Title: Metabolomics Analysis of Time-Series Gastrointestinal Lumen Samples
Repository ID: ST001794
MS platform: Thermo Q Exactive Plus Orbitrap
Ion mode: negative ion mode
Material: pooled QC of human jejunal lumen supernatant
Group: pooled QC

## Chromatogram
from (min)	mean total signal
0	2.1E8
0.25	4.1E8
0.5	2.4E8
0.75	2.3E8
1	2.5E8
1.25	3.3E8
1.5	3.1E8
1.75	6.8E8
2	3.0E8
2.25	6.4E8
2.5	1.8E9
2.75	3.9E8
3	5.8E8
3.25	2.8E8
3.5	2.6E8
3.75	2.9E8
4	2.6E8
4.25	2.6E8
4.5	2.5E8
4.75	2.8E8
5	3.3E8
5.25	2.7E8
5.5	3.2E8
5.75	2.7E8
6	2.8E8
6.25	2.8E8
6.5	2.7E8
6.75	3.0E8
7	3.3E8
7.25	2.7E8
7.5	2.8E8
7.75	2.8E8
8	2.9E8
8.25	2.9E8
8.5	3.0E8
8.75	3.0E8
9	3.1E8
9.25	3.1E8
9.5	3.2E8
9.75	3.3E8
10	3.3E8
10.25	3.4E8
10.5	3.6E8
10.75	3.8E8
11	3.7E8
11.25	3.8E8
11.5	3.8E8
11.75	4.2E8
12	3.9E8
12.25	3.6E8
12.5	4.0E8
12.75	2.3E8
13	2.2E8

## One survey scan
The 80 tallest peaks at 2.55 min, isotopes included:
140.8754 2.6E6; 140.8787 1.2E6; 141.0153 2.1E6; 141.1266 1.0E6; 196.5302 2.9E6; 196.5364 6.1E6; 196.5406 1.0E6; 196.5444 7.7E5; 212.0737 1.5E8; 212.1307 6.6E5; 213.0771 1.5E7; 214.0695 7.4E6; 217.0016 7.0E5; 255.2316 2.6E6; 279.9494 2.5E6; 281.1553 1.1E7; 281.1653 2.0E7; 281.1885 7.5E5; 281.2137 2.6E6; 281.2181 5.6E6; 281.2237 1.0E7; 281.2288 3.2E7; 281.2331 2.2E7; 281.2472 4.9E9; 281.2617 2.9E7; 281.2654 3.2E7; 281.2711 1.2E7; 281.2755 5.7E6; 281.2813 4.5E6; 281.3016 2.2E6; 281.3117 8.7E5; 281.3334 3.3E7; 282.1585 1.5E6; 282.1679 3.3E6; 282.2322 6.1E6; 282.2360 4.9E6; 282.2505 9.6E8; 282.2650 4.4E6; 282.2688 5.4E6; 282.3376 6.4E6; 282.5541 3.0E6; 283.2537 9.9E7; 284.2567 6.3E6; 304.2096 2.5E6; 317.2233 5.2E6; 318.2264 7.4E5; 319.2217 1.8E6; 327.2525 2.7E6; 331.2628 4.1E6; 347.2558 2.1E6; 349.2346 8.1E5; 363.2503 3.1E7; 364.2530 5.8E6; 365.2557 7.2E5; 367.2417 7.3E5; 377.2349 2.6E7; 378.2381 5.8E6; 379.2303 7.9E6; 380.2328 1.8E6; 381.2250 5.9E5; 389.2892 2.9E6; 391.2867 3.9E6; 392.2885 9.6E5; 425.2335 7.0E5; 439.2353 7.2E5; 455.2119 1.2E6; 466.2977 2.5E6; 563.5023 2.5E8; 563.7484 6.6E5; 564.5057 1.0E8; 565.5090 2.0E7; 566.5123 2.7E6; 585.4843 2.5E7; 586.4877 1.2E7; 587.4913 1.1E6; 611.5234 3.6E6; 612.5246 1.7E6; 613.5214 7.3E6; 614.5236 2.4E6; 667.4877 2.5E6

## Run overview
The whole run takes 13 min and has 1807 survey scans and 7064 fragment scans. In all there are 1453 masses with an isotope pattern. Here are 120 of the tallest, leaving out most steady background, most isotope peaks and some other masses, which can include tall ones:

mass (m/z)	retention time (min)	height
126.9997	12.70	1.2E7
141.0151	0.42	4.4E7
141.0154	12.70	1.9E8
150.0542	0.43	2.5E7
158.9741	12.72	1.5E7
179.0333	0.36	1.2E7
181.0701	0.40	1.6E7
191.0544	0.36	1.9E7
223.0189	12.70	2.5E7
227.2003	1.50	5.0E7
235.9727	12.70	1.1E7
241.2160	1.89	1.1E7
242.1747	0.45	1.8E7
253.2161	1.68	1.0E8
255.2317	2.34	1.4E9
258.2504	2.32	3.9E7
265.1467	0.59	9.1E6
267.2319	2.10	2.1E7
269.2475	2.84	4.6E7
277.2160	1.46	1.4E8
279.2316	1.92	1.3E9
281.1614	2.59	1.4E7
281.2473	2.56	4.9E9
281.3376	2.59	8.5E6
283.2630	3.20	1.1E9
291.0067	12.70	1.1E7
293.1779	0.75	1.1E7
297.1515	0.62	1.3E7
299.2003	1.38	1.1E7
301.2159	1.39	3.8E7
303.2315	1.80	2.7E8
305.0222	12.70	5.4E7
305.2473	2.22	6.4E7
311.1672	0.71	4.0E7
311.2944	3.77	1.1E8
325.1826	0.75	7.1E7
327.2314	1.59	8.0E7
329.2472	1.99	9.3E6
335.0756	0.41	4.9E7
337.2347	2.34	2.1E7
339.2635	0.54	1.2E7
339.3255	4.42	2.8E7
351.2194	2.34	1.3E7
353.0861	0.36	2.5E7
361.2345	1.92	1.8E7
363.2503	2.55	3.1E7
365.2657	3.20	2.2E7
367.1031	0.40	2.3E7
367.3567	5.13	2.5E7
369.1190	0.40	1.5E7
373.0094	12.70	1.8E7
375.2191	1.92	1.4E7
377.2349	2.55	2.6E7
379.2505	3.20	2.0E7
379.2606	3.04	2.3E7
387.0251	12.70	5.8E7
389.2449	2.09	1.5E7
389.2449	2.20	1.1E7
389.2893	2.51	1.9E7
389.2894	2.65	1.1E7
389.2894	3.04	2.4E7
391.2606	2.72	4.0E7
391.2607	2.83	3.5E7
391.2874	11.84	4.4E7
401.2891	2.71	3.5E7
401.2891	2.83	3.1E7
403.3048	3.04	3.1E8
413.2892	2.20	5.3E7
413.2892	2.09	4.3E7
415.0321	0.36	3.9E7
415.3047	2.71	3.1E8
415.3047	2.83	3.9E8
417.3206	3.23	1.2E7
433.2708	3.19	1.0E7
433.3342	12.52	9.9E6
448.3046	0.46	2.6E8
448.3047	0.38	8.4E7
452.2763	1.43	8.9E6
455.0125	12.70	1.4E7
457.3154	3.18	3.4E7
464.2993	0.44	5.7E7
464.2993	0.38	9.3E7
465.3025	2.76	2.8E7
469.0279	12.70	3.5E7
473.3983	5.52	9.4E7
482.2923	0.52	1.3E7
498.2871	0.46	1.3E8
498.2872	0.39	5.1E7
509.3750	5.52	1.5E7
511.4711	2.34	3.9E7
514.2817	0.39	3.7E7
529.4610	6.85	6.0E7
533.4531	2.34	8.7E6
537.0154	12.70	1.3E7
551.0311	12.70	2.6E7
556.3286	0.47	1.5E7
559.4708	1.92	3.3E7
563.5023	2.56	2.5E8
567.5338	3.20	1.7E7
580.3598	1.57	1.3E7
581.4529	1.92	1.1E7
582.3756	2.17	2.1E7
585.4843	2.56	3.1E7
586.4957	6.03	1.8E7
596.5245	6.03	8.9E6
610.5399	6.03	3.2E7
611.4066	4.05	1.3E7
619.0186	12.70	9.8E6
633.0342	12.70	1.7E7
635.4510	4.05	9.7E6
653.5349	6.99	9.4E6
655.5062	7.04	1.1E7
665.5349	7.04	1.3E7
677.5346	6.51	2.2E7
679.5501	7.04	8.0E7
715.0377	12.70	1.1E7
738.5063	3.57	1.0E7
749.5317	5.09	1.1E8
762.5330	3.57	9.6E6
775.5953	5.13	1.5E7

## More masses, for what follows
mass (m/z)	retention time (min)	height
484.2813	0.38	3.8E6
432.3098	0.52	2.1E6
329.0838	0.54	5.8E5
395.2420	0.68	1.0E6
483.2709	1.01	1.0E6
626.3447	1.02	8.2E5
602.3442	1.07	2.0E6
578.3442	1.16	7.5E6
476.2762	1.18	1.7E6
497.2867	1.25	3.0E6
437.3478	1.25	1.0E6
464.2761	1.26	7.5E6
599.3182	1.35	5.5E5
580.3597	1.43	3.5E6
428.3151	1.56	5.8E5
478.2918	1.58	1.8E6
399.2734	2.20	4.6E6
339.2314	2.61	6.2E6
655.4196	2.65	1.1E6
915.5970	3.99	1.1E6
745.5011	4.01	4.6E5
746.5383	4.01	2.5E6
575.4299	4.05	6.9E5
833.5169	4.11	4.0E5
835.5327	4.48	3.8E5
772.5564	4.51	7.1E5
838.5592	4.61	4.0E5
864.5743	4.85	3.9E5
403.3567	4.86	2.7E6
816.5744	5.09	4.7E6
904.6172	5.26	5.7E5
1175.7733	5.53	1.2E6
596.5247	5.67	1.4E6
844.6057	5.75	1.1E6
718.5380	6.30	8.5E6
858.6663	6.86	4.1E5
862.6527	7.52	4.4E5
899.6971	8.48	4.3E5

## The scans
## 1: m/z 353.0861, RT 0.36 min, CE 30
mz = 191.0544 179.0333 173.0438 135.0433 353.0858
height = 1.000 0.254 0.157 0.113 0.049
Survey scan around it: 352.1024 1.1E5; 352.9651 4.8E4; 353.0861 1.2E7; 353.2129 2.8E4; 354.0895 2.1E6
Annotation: [M-H]-, C16H18O9, c1(O)cc(C=CC(=O)OC2CC(O)(C(=O)O)CC(O)C2O)ccc1O, Chlorogenic Acid [level 2].
Annotated peaks: 173.0438: C7H9O5- (*C1CC(O)(C(=O)O)CC(O)C1O); 179.0333: C9H7O4- caffeate; 191.0544: C7H11O6- quinate; 353.0858: C16H17O9- precursor

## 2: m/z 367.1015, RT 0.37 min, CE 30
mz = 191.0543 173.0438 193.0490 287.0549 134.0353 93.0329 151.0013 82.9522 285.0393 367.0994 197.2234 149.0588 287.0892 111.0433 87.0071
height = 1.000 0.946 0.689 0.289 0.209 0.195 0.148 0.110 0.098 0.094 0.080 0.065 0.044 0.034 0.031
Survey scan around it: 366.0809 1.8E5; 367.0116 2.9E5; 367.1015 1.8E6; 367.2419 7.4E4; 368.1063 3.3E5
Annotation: [M-H]- of C17H20O9. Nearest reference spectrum 3-O-Feruloylquinic acid, COc1cc(C=CC(=O)OC2CC(O)(C(=O)O)CC(O)C2O)ccc1O; the fit is partial, so an isomer is as likely. The isomer 4-Feruloylquinic acid (COc1cc(C=CC(=O)OC2C(O)CC(O)(C(=O)O)CC2O)ccc1O) fits about as well.
Annotated peaks: 173.0438: C7H9O5-; 191.0543: C7H11O6-; 193.0490: C10H9O4-; 367.0994: C17H19O9- precursor

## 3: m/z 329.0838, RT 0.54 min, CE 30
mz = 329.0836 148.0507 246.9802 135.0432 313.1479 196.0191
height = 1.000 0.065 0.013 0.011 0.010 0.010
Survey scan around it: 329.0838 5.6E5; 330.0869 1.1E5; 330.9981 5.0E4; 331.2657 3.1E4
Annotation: Tentatively 4,4'-Sulfonylbis[2-(prop-2-en-1-yl)phenol], C=CCc1cc(S(=O)(=O)c2ccc(O)c(CC=C)c2)ccc1O (C18H18O4S, [M-H]-).

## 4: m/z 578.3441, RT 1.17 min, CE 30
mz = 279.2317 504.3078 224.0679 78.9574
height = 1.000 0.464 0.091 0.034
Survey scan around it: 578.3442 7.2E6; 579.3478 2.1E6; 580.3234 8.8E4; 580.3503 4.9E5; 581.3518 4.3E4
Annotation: Likely the lipid LPC 18:2 (C26H50NO7P, [M+CH3COO]-). Confidence 0.87.
Annotated peaks: 224.0679: C7H15NO5P-; 279.2317: C18H31O2-; 504.3078: C25H47NO7P-

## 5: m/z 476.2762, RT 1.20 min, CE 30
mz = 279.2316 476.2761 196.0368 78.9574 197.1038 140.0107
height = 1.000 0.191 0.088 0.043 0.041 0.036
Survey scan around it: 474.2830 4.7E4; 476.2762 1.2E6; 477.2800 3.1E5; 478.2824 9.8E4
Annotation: Fragments are those of a lysophosphatidylethanolamine. Mass fits LPE 18:2, C23H44NO7P, as [M-H]-.
Annotated peaks: 196.0368: C5H11NO5P-; 279.2316: C18H31O2-; 476.2761: C23H43NO7P- precursor

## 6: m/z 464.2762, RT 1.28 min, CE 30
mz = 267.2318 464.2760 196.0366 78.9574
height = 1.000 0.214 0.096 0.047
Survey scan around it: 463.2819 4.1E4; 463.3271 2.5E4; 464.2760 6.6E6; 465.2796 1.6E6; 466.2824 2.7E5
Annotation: Level 3: LPE 17:1 | C22H44NO7P | [M-H]-.
Annotated peaks: 196.0366: C5H11NO5P-; 267.2318: C17H31O2-; 464.2760: C22H43NO7P- precursor

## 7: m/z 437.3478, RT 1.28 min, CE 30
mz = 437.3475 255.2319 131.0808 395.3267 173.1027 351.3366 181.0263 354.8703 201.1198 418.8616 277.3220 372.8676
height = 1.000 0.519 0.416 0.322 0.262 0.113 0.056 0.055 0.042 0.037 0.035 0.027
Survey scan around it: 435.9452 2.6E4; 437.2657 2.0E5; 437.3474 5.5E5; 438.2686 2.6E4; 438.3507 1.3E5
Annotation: Likely the lipid FA 18:1 amide of arginine (C24H46N4O3, [M-H]-). Confidence 0.72.
Annotated peaks: 173.1027: C6H13N4O2-; 255.2319: C16H31O2-; 351.3366: C22H43N2O-; 395.3267: C23H43N2O3-; 437.3475: C24H45N4O3- precursor

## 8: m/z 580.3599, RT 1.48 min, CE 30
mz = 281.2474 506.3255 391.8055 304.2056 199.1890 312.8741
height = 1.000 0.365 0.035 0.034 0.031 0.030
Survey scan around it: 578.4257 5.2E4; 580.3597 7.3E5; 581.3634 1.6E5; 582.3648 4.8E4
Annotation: A weak lead: LPC 18:1, C26H52NO7P, [M+CH3COO]-. This scan alone may not settle the call. Confidence 0.53.
Annotated peaks: 281.2474: C18H33O2-

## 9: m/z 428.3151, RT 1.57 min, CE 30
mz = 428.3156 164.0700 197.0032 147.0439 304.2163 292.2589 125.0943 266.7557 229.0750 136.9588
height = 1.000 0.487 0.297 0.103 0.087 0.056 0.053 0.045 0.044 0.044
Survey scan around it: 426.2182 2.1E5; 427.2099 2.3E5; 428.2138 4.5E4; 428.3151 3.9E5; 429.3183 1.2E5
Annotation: A weak lead: FA 18:1 amide of phenylalanine, C27H43NO3, [M-H]-. Confidence 0.50.
Annotated peaks: 147.0439: C9H7O2-; 164.0700: C9H10NO2-; 428.3156: C27H42NO3- precursor

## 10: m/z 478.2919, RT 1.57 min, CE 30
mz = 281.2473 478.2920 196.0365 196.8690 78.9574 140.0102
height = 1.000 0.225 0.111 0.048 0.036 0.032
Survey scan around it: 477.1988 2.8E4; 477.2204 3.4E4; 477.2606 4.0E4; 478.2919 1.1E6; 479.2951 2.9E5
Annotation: lysophosphatidylethanolamine; LPE 18:1; C23H46NO7P; [M-H]-.
Annotated peaks: 196.0365: C5H11NO5P-; 281.2473: C18H33O2-; 478.2920: C23H45NO7P- precursor

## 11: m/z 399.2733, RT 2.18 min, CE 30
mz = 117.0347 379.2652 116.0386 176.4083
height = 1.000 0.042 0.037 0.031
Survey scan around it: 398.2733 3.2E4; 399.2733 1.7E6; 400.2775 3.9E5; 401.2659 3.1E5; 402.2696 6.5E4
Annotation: A weak lead: MG 18:2, C21H38O4, [M+HCOO]-. This scan alone may not settle the call. Confidence 0.55.
Annotated peaks: 117.0347: C8H5O-

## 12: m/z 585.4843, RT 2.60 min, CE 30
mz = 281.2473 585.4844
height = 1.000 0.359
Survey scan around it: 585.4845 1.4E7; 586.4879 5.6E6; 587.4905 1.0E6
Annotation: [M+Na-2H]- of C36H68O4; probably FAHFA 36:1, CCCCCCCCC=CCCCCCCCC(=O)OC(CCCCCCCCC)CCCCCCCC(=O)O or a near isomer. Another ion of the same compound would help confirm this. Confidence 0.73.
Annotated peaks: 281.2473: C18H33O2-; 585.4844: C36H66NaO4- precursor

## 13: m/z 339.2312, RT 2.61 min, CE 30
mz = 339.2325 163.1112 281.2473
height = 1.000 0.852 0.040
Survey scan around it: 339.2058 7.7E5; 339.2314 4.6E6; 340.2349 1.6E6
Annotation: Tentatively 2,2`-Methylenebis(6-tert-butyl-p-cresol), Cc1cc(Cc2cc(C)cc(C(C)(C)C)c2O)c(O)c(C(C)(C)C)c1 (C23H32O2, [M-H]-). Confidence 0.51.
Possible structures for C23H32O2 [M-H]- (probability): 2,2`-Methylenebis(6-tert-butyl-p-cresol), Cc1cc(Cc2cc(C)cc(C(C)(C)C)c2O)c(O)c(C(C)(C)C)c1 (0.51); Cc1cc(O)c(C(C)(C)C)cc1Cc1cc(C(C)(C)C)c(O)cc1C (0.03); none of these (0.46)
Annotated peaks: 163.1112: C11H15O-; 339.2325: C23H31O2- precursor

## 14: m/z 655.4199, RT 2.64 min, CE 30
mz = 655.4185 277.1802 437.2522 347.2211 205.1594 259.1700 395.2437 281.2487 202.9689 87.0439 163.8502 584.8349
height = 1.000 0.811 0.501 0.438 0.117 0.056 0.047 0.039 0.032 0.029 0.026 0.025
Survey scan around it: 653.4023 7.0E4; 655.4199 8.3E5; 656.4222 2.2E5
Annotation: Tentatively CC(C)(C)c1cc(CCC(=O)OCC(CO)(CO)COC(=O)CCc2cc(C(C)(C)C)c(O)c(C(C)(C)C)c2)cc(C(C)(C)C)c1O (C39H60O8, [M-H]-). Confidence 0.64. Likely class: Benzene and substituted derivatives.
Possible structures for C39H60O8 [M-H]- (probability): CC(C)(C)c1cc(CCC(=O)OCC(CO)(CO)COC(=O)CCc2cc(C(C)(C)C)c(O)c(C(C)(C)C)c2)cc(C(C)(C)C)c1O (0.64); none of these (0.36)
Annotated peaks: 205.1594: C14H21O-; 259.1700: C17H23O2-; 277.1802: C17H25O3-; 347.2211: C21H31O4-; 395.2437: C22H35O6-; 437.2522: C24H37O7-; 655.4185: C39H59O8- precursor

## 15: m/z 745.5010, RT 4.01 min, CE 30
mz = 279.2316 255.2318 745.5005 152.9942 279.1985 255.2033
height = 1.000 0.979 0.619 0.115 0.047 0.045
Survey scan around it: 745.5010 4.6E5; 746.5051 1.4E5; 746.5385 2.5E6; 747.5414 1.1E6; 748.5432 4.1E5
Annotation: PG 16:0_18:2, C40H75O10P, [M-H]-; phosphatidylglycerol (or its isomer BMP) by its class-specific fragments.
Annotated peaks: 152.9942: C3H6O5P-; 255.2318: C16H31O2-; 279.2316: C18H31O2-; 745.5005: C40H74O10P- precursor

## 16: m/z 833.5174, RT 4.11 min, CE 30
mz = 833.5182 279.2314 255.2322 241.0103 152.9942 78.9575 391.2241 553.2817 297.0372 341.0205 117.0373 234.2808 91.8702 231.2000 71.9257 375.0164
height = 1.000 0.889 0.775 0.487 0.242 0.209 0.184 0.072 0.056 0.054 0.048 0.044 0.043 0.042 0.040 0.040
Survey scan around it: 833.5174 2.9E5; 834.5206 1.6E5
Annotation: The fragments point to phosphatidylinositol: PI 16:0_18:2, C43H79O13P, [M-H]-.
Annotated peaks: 152.9942: C3H6O5P-; 241.0103: C6H10O8P-; 255.2322: C16H31O2-; 279.2314: C18H31O2-; 833.5182: C43H78O13P- precursor

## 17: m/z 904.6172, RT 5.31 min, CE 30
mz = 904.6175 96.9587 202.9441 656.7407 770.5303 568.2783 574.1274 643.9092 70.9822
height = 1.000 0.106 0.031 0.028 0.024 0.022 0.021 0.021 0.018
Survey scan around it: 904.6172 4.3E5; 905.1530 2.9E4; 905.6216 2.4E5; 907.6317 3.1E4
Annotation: Likely the lipid SHexCer 42:2;O3 (C48H91NO12S, [M-H]-). Confidence 0.72.
Annotated peaks: 96.9587: HO4S-; 568.2783: C25H46NO11S-; 770.5303: C43H78O9S-•; 904.6175: C48H90NO12S- precursor

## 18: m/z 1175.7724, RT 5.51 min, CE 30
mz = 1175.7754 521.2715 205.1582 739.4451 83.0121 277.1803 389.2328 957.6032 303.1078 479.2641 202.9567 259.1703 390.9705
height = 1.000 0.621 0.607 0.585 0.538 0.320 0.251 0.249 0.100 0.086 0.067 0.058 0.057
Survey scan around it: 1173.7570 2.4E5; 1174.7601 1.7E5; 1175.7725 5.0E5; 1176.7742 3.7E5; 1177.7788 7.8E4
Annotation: Level 3: C73H108O12 | [M-H]- | Antioxidant 1010 or isomer | CC(C)(C)c1cc(CCC(=O)OCC(COC(=O)CCc2cc(C(C)(C)C)c(O)c(C(C)(C)C)c2)(COC(=O)CCc2cc(C(C)(C)C)c(O)c(C(C)(C)C)c2)COC(=O)CCc2cc(C(C)(C)C)c(O)c(C(C)(C)C)c2)cc(C(C)(C)C)c1O.
Annotated peaks: 205.1582: C14H21O-; 277.1803: C17H25O3-; 389.2328: C23H33O5-; 1175.7754: C73H107O12- precursor

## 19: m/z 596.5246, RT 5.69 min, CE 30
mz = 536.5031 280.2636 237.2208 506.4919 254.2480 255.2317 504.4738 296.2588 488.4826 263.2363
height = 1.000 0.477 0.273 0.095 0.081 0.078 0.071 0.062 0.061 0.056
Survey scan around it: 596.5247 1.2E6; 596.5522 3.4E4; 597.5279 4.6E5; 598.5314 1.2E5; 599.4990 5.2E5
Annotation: C34H67NO3, seen as [M+CH3COO]-: Cer 34:1;O2.
Annotated peaks: 237.2208: C16H29O-; 254.2480: C16H32NO-; 255.2317: C16H31O2-; 263.2363: C18H31O-; 280.2636: C18H34NO-; 296.2588: C18H34NO2-; 488.4826: C33H62NO-; 504.4738: C33H62NO2-; 506.4919: C33H64NO2-; 536.5031: C34H66NO3-

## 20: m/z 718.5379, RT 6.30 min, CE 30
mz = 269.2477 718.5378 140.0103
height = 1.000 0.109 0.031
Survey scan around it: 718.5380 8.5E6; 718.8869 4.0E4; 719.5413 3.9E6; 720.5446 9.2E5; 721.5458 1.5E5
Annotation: Fragments are those of a phosphatidylethanolamine. Mass fits PE 17:0_17:0, C39H78NO8P, as [M-H]-.
Annotated peaks: 269.2477: C17H33O2-; 718.5378: C39H77NO8P- precursor

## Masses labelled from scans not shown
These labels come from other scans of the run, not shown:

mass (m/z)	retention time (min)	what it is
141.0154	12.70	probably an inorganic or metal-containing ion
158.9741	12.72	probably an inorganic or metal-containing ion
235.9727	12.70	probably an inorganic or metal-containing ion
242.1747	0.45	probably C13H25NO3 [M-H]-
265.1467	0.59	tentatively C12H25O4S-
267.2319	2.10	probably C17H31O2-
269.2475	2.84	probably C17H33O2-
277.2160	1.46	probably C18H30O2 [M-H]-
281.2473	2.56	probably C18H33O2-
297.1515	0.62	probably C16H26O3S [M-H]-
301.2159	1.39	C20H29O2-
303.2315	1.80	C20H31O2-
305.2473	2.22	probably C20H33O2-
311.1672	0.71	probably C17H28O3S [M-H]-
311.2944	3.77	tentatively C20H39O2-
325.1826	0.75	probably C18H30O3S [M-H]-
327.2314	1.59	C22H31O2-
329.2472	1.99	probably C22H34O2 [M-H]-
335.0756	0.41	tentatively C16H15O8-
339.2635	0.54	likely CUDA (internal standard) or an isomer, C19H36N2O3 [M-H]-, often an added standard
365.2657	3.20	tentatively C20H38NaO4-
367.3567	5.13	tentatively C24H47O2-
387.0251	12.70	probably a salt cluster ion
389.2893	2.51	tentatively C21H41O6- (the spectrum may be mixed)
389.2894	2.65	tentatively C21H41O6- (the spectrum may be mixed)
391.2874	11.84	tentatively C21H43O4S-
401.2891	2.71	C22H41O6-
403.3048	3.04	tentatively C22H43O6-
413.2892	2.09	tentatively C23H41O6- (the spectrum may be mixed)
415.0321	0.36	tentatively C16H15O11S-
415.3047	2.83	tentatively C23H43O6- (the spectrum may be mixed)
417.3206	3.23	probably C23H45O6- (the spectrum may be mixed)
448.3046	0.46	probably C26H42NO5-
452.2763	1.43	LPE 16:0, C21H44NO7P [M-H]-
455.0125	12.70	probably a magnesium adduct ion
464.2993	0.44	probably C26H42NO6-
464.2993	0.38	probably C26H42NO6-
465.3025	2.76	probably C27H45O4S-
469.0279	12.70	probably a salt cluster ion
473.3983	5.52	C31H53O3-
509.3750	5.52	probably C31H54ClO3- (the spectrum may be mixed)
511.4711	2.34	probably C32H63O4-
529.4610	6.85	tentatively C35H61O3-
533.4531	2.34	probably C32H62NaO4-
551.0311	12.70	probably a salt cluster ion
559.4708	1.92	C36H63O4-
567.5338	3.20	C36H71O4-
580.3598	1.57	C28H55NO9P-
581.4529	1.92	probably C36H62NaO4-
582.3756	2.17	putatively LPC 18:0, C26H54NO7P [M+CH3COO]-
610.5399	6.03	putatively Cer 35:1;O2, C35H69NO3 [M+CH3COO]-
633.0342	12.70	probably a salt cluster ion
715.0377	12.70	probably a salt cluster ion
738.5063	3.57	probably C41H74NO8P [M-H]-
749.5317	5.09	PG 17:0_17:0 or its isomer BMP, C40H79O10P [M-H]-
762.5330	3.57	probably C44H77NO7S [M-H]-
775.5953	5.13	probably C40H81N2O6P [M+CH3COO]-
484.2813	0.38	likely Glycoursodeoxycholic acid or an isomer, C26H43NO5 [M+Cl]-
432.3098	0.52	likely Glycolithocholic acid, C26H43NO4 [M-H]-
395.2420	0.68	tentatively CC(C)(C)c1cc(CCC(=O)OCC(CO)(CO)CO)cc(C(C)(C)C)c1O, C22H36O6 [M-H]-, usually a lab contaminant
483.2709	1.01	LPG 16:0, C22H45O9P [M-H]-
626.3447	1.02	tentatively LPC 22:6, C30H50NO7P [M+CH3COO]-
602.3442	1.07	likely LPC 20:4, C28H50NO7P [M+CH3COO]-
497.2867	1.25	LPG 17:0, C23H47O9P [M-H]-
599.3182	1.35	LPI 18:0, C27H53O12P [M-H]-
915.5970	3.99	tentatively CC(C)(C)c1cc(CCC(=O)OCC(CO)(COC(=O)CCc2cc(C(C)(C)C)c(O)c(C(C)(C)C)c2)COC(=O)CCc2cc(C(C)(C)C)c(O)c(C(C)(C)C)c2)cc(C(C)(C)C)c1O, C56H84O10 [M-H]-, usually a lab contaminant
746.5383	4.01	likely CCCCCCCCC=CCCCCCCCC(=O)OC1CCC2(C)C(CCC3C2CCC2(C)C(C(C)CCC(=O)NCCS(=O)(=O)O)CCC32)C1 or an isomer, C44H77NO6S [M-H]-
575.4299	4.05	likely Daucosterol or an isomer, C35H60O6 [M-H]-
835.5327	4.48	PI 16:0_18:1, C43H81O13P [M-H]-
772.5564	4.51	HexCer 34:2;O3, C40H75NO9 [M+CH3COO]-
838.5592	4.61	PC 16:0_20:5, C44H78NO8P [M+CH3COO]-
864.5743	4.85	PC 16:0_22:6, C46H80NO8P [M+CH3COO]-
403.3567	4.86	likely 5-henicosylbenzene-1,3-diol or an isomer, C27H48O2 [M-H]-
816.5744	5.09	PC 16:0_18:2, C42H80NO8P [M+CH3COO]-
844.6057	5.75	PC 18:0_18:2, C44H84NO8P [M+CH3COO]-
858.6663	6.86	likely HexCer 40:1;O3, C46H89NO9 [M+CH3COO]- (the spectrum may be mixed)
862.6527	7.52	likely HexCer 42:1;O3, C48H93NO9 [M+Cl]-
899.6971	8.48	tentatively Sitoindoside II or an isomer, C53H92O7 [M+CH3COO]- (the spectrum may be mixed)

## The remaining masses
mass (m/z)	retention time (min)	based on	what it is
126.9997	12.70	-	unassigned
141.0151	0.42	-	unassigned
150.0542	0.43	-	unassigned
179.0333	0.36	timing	probably an in-source fragment of the molecule that gives 353.0861 (putatively Chlorogenic Acid)
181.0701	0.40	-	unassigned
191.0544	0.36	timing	probably an in-source fragment of the molecule that gives 353.0861 (putatively Chlorogenic Acid)
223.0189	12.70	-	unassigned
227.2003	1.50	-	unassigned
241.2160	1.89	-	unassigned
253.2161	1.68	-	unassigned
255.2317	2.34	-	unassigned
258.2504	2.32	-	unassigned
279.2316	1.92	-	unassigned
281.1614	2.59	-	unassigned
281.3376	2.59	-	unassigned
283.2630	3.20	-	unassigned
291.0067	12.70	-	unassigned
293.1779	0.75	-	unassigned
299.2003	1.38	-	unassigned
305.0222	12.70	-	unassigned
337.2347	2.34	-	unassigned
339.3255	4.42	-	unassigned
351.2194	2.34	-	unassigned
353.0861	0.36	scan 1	putatively Chlorogenic Acid, C16H18O9 [M-H]-
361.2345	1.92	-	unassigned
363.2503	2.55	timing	probably [M-H+CH3COONa]- of the molecule that gives 281.2473 (C18H34O2)
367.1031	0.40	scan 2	tentatively 3-O-Feruloylquinic acid or an isomer, C17H20O9 [M-H]-
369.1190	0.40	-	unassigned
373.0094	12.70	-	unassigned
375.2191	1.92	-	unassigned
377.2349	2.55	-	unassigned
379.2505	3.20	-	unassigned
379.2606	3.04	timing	probably [M+Cl]- of the molecule that gives 403.3048 (tentatively C20H40O4)
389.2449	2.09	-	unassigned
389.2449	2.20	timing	probably [M+Cl]- of the molecule that gives 399.2734 (tentatively MG 18:2)
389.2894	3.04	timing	probably [M+HCOO]- of the molecule that gives 403.3048 (tentatively C20H40O4)
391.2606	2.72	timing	probably [M+Cl]- of the molecule that gives 401.2891 (C21H40O4)
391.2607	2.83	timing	probably [M+Cl]- of the molecule that gives 415.3047 (tentatively C21H40O4)
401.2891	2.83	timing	probably [M+HCOO]- of the molecule that gives 415.3047 (tentatively C21H40O4)
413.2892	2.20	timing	probably [M+CH3COO]- of the molecule that gives 399.2734 (tentatively MG 18:2)
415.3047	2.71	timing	probably [M+CH3COO]- of the molecule that gives 401.2891 (C21H40O4)
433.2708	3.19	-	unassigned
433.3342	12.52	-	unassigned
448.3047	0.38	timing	probably [M-H]- of the molecule that gives 484.2813 (likely Glycoursodeoxycholic acid or an isomer)
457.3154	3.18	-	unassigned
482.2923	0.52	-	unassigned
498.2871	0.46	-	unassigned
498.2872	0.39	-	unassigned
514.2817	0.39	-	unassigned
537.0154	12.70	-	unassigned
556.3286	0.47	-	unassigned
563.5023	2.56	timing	probably [M-H]- of the molecule that gives 585.4843 (likely FAHFA 36:1 or an isomer)
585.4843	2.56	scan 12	likely FAHFA 36:1 or an isomer, C36H68O4 [M+Na-2H]-
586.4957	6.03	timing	probably [M+Cl]- of the molecule that gives 610.5399 (putatively Cer 35:1;O2)
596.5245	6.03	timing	probably [M+HCOO]- of the molecule that gives 610.5399 (putatively Cer 35:1;O2)
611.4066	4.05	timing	probably [M+Cl]- of the molecule that gives 575.4299 (likely Daucosterol or an isomer)
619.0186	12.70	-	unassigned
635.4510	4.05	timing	probably [M+CH3COO]- of the molecule that gives 575.4299 (likely Daucosterol or an isomer)
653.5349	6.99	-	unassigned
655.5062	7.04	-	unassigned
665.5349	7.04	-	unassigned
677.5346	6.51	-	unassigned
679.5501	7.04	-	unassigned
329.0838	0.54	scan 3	tentatively 4,4'-Sulfonylbis[2-(prop-2-en-1-yl)phenol], C18H18O4S [M-H]-, usually a lab contaminant
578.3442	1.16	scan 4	likely LPC 18:2, C26H50NO7P [M+CH3COO]-
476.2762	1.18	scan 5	LPE 18:2, C23H44NO7P [M-H]-
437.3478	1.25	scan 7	likely FA 18:1 amide of arginine, C24H46N4O3 [M-H]-
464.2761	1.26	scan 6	LPE 17:1, C22H44NO7P [M-H]-
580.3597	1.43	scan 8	tentatively LPC 18:1, C26H52NO7P [M+CH3COO]-
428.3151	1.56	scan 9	tentatively FA 18:1 amide of phenylalanine, C27H43NO3 [M-H]-
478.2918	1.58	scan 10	LPE 18:1, C23H46NO7P [M-H]-
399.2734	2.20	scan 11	tentatively MG 18:2, C21H38O4 [M+HCOO]-
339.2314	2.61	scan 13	tentatively 2,2`-Methylenebis(6-tert-butyl-p-cresol), C23H32O2 [M-H]-, usually a lab contaminant
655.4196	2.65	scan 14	tentatively CC(C)(C)c1cc(CCC(=O)OCC(CO)(CO)COC(=O)CCc2cc(C(C)(C)C)c(O)c(C(C)(C)C)c2)cc(C(C)(C)C)c1O, C39H60O8 [M-H]-, usually a lab contaminant
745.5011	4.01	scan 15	PG 16:0_18:2 or its isomer BMP, C40H75O10P [M-H]-
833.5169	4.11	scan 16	PI 16:0_18:2, C43H79O13P [M-H]-
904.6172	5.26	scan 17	likely SHexCer 42:2;O3, C48H91NO12S [M-H]-
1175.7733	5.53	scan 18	tentatively Antioxidant 1010 or an isomer, C73H108O12 [M-H]-, usually a lab contaminant
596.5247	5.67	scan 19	putatively Cer 34:1;O2, C34H67NO3 [M+CH3COO]-
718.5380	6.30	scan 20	PE 17:0_17:0, C39H78NO8P [M-H]-

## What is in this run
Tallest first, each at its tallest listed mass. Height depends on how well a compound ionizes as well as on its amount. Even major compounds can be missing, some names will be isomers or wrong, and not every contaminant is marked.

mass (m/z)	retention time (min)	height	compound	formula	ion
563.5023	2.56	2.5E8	likely FAHFA 36:1 or an isomer	C36H68O4	probably [M-H]-
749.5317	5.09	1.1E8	PG 17:0_17:0 or its isomer BMP	C40H79O10P	[M-H]-
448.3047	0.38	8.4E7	likely Glycoursodeoxycholic acid or an isomer	C26H43NO5	probably [M-H]-
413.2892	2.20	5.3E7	tentatively MG 18:2	C21H38O4	probably [M+CH3COO]-
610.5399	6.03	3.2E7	putatively Cer 35:1;O2	C35H69NO3	[M+CH3COO]-
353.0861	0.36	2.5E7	putatively Chlorogenic Acid	C16H18O9	[M-H]-
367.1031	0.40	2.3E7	tentatively 3-O-Feruloylquinic acid or an isomer	C17H20O9	[M-H]-
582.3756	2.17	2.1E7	putatively LPC 18:0	C26H54NO7P	[M+CH3COO]-
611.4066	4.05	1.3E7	likely Daucosterol or an isomer	C35H60O6	probably [M+Cl]-
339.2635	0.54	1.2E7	likely CUDA (internal standard) or an isomer, often an added standard	C19H36N2O3	[M-H]-
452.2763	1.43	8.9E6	LPE 16:0	C21H44NO7P	[M-H]-
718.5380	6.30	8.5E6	PE 17:0_17:0	C39H78NO8P	[M-H]-
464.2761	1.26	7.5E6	LPE 17:1	C22H44NO7P	[M-H]-
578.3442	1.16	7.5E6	likely LPC 18:2	C26H50NO7P	[M+CH3COO]-
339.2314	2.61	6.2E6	tentatively 2,2`-Methylenebis(6-tert-butyl-p-cresol), usually a lab contaminant	C23H32O2	[M-H]-
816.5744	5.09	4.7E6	PC 16:0_18:2	C42H80NO8P	[M+CH3COO]-
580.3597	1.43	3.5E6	tentatively LPC 18:1	C26H52NO7P	[M+CH3COO]-
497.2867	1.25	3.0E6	LPG 17:0	C23H47O9P	[M-H]-
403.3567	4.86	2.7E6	likely 5-henicosylbenzene-1,3-diol or an isomer	C27H48O2	[M-H]-
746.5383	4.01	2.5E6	likely CCCCCCCCC=CCCCCCCCC(=O)OC1CCC2(C)C(CCC3C2CCC2(C)C(C(C)CCC(=O)NCCS(=O)(=O)O)CCC32)C1 or an isomer	C44H77NO6S	[M-H]-
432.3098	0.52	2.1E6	likely Glycolithocholic acid	C26H43NO4	[M-H]-
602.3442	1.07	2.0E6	likely LPC 20:4	C28H50NO7P	[M+CH3COO]-
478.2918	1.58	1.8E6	LPE 18:1	C23H46NO7P	[M-H]-
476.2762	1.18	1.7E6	LPE 18:2	C23H44NO7P	[M-H]-
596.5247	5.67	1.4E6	putatively Cer 34:1;O2	C34H67NO3	[M+CH3COO]-
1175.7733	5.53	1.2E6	tentatively Antioxidant 1010 or an isomer, usually a lab contaminant	C73H108O12	[M-H]-
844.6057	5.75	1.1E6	PC 18:0_18:2	C44H84NO8P	[M+CH3COO]-
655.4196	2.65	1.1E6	tentatively CC(C)(C)c1cc(CCC(=O)OCC(CO)(CO)COC(=O)CCc2cc(C(C)(C)C)c(O)c(C(C)(C)C)c2)cc(C(C)(C)C)c1O, usually a lab contaminant	C39H60O8	[M-H]-
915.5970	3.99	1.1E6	tentatively CC(C)(C)c1cc(CCC(=O)OCC(CO)(COC(=O)CCc2cc(C(C)(C)C)c(O)c(C(C)(C)C)c2)COC(=O)CCc2cc(C(C)(C)C)c(O)c(C(C)(C)C)c2)cc(C(C)(C)C)c1O, usually a lab contaminant	C56H84O10	[M-H]-
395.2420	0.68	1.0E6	tentatively CC(C)(C)c1cc(CCC(=O)OCC(CO)(CO)CO)cc(C(C)(C)C)c1O, usually a lab contaminant	C22H36O6	[M-H]-
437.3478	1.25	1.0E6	likely FA 18:1 amide of arginine	C24H46N4O3	[M-H]-
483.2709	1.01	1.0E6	LPG 16:0	C22H45O9P	[M-H]-
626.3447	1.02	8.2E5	tentatively LPC 22:6	C30H50NO7P	[M+CH3COO]-
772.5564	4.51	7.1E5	HexCer 34:2;O3	C40H75NO9	[M+CH3COO]-
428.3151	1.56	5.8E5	tentatively FA 18:1 amide of phenylalanine	C27H43NO3	[M-H]-
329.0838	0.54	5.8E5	tentatively 4,4'-Sulfonylbis[2-(prop-2-en-1-yl)phenol], usually a lab contaminant	C18H18O4S	[M-H]-
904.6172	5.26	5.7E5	likely SHexCer 42:2;O3	C48H91NO12S	[M-H]-
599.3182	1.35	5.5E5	LPI 18:0	C27H53O12P	[M-H]-
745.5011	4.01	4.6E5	PG 16:0_18:2 or its isomer BMP	C40H75O10P	[M-H]-
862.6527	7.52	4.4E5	likely HexCer 42:1;O3	C48H93NO9	[M+Cl]-
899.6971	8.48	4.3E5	tentatively Sitoindoside II or an isomer (the spectrum may be mixed)	C53H92O7	[M+CH3COO]-
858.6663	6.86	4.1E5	likely HexCer 40:1;O3 (the spectrum may be mixed)	C46H89NO9	[M+CH3COO]-
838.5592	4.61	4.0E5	PC 16:0_20:5	C44H78NO8P	[M+CH3COO]-
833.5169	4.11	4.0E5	PI 16:0_18:2	C43H79O13P	[M-H]-
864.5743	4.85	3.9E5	PC 16:0_22:6	C46H80NO8P	[M+CH3COO]-
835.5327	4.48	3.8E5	PI 16:0_18:1	C43H81O13P	[M-H]-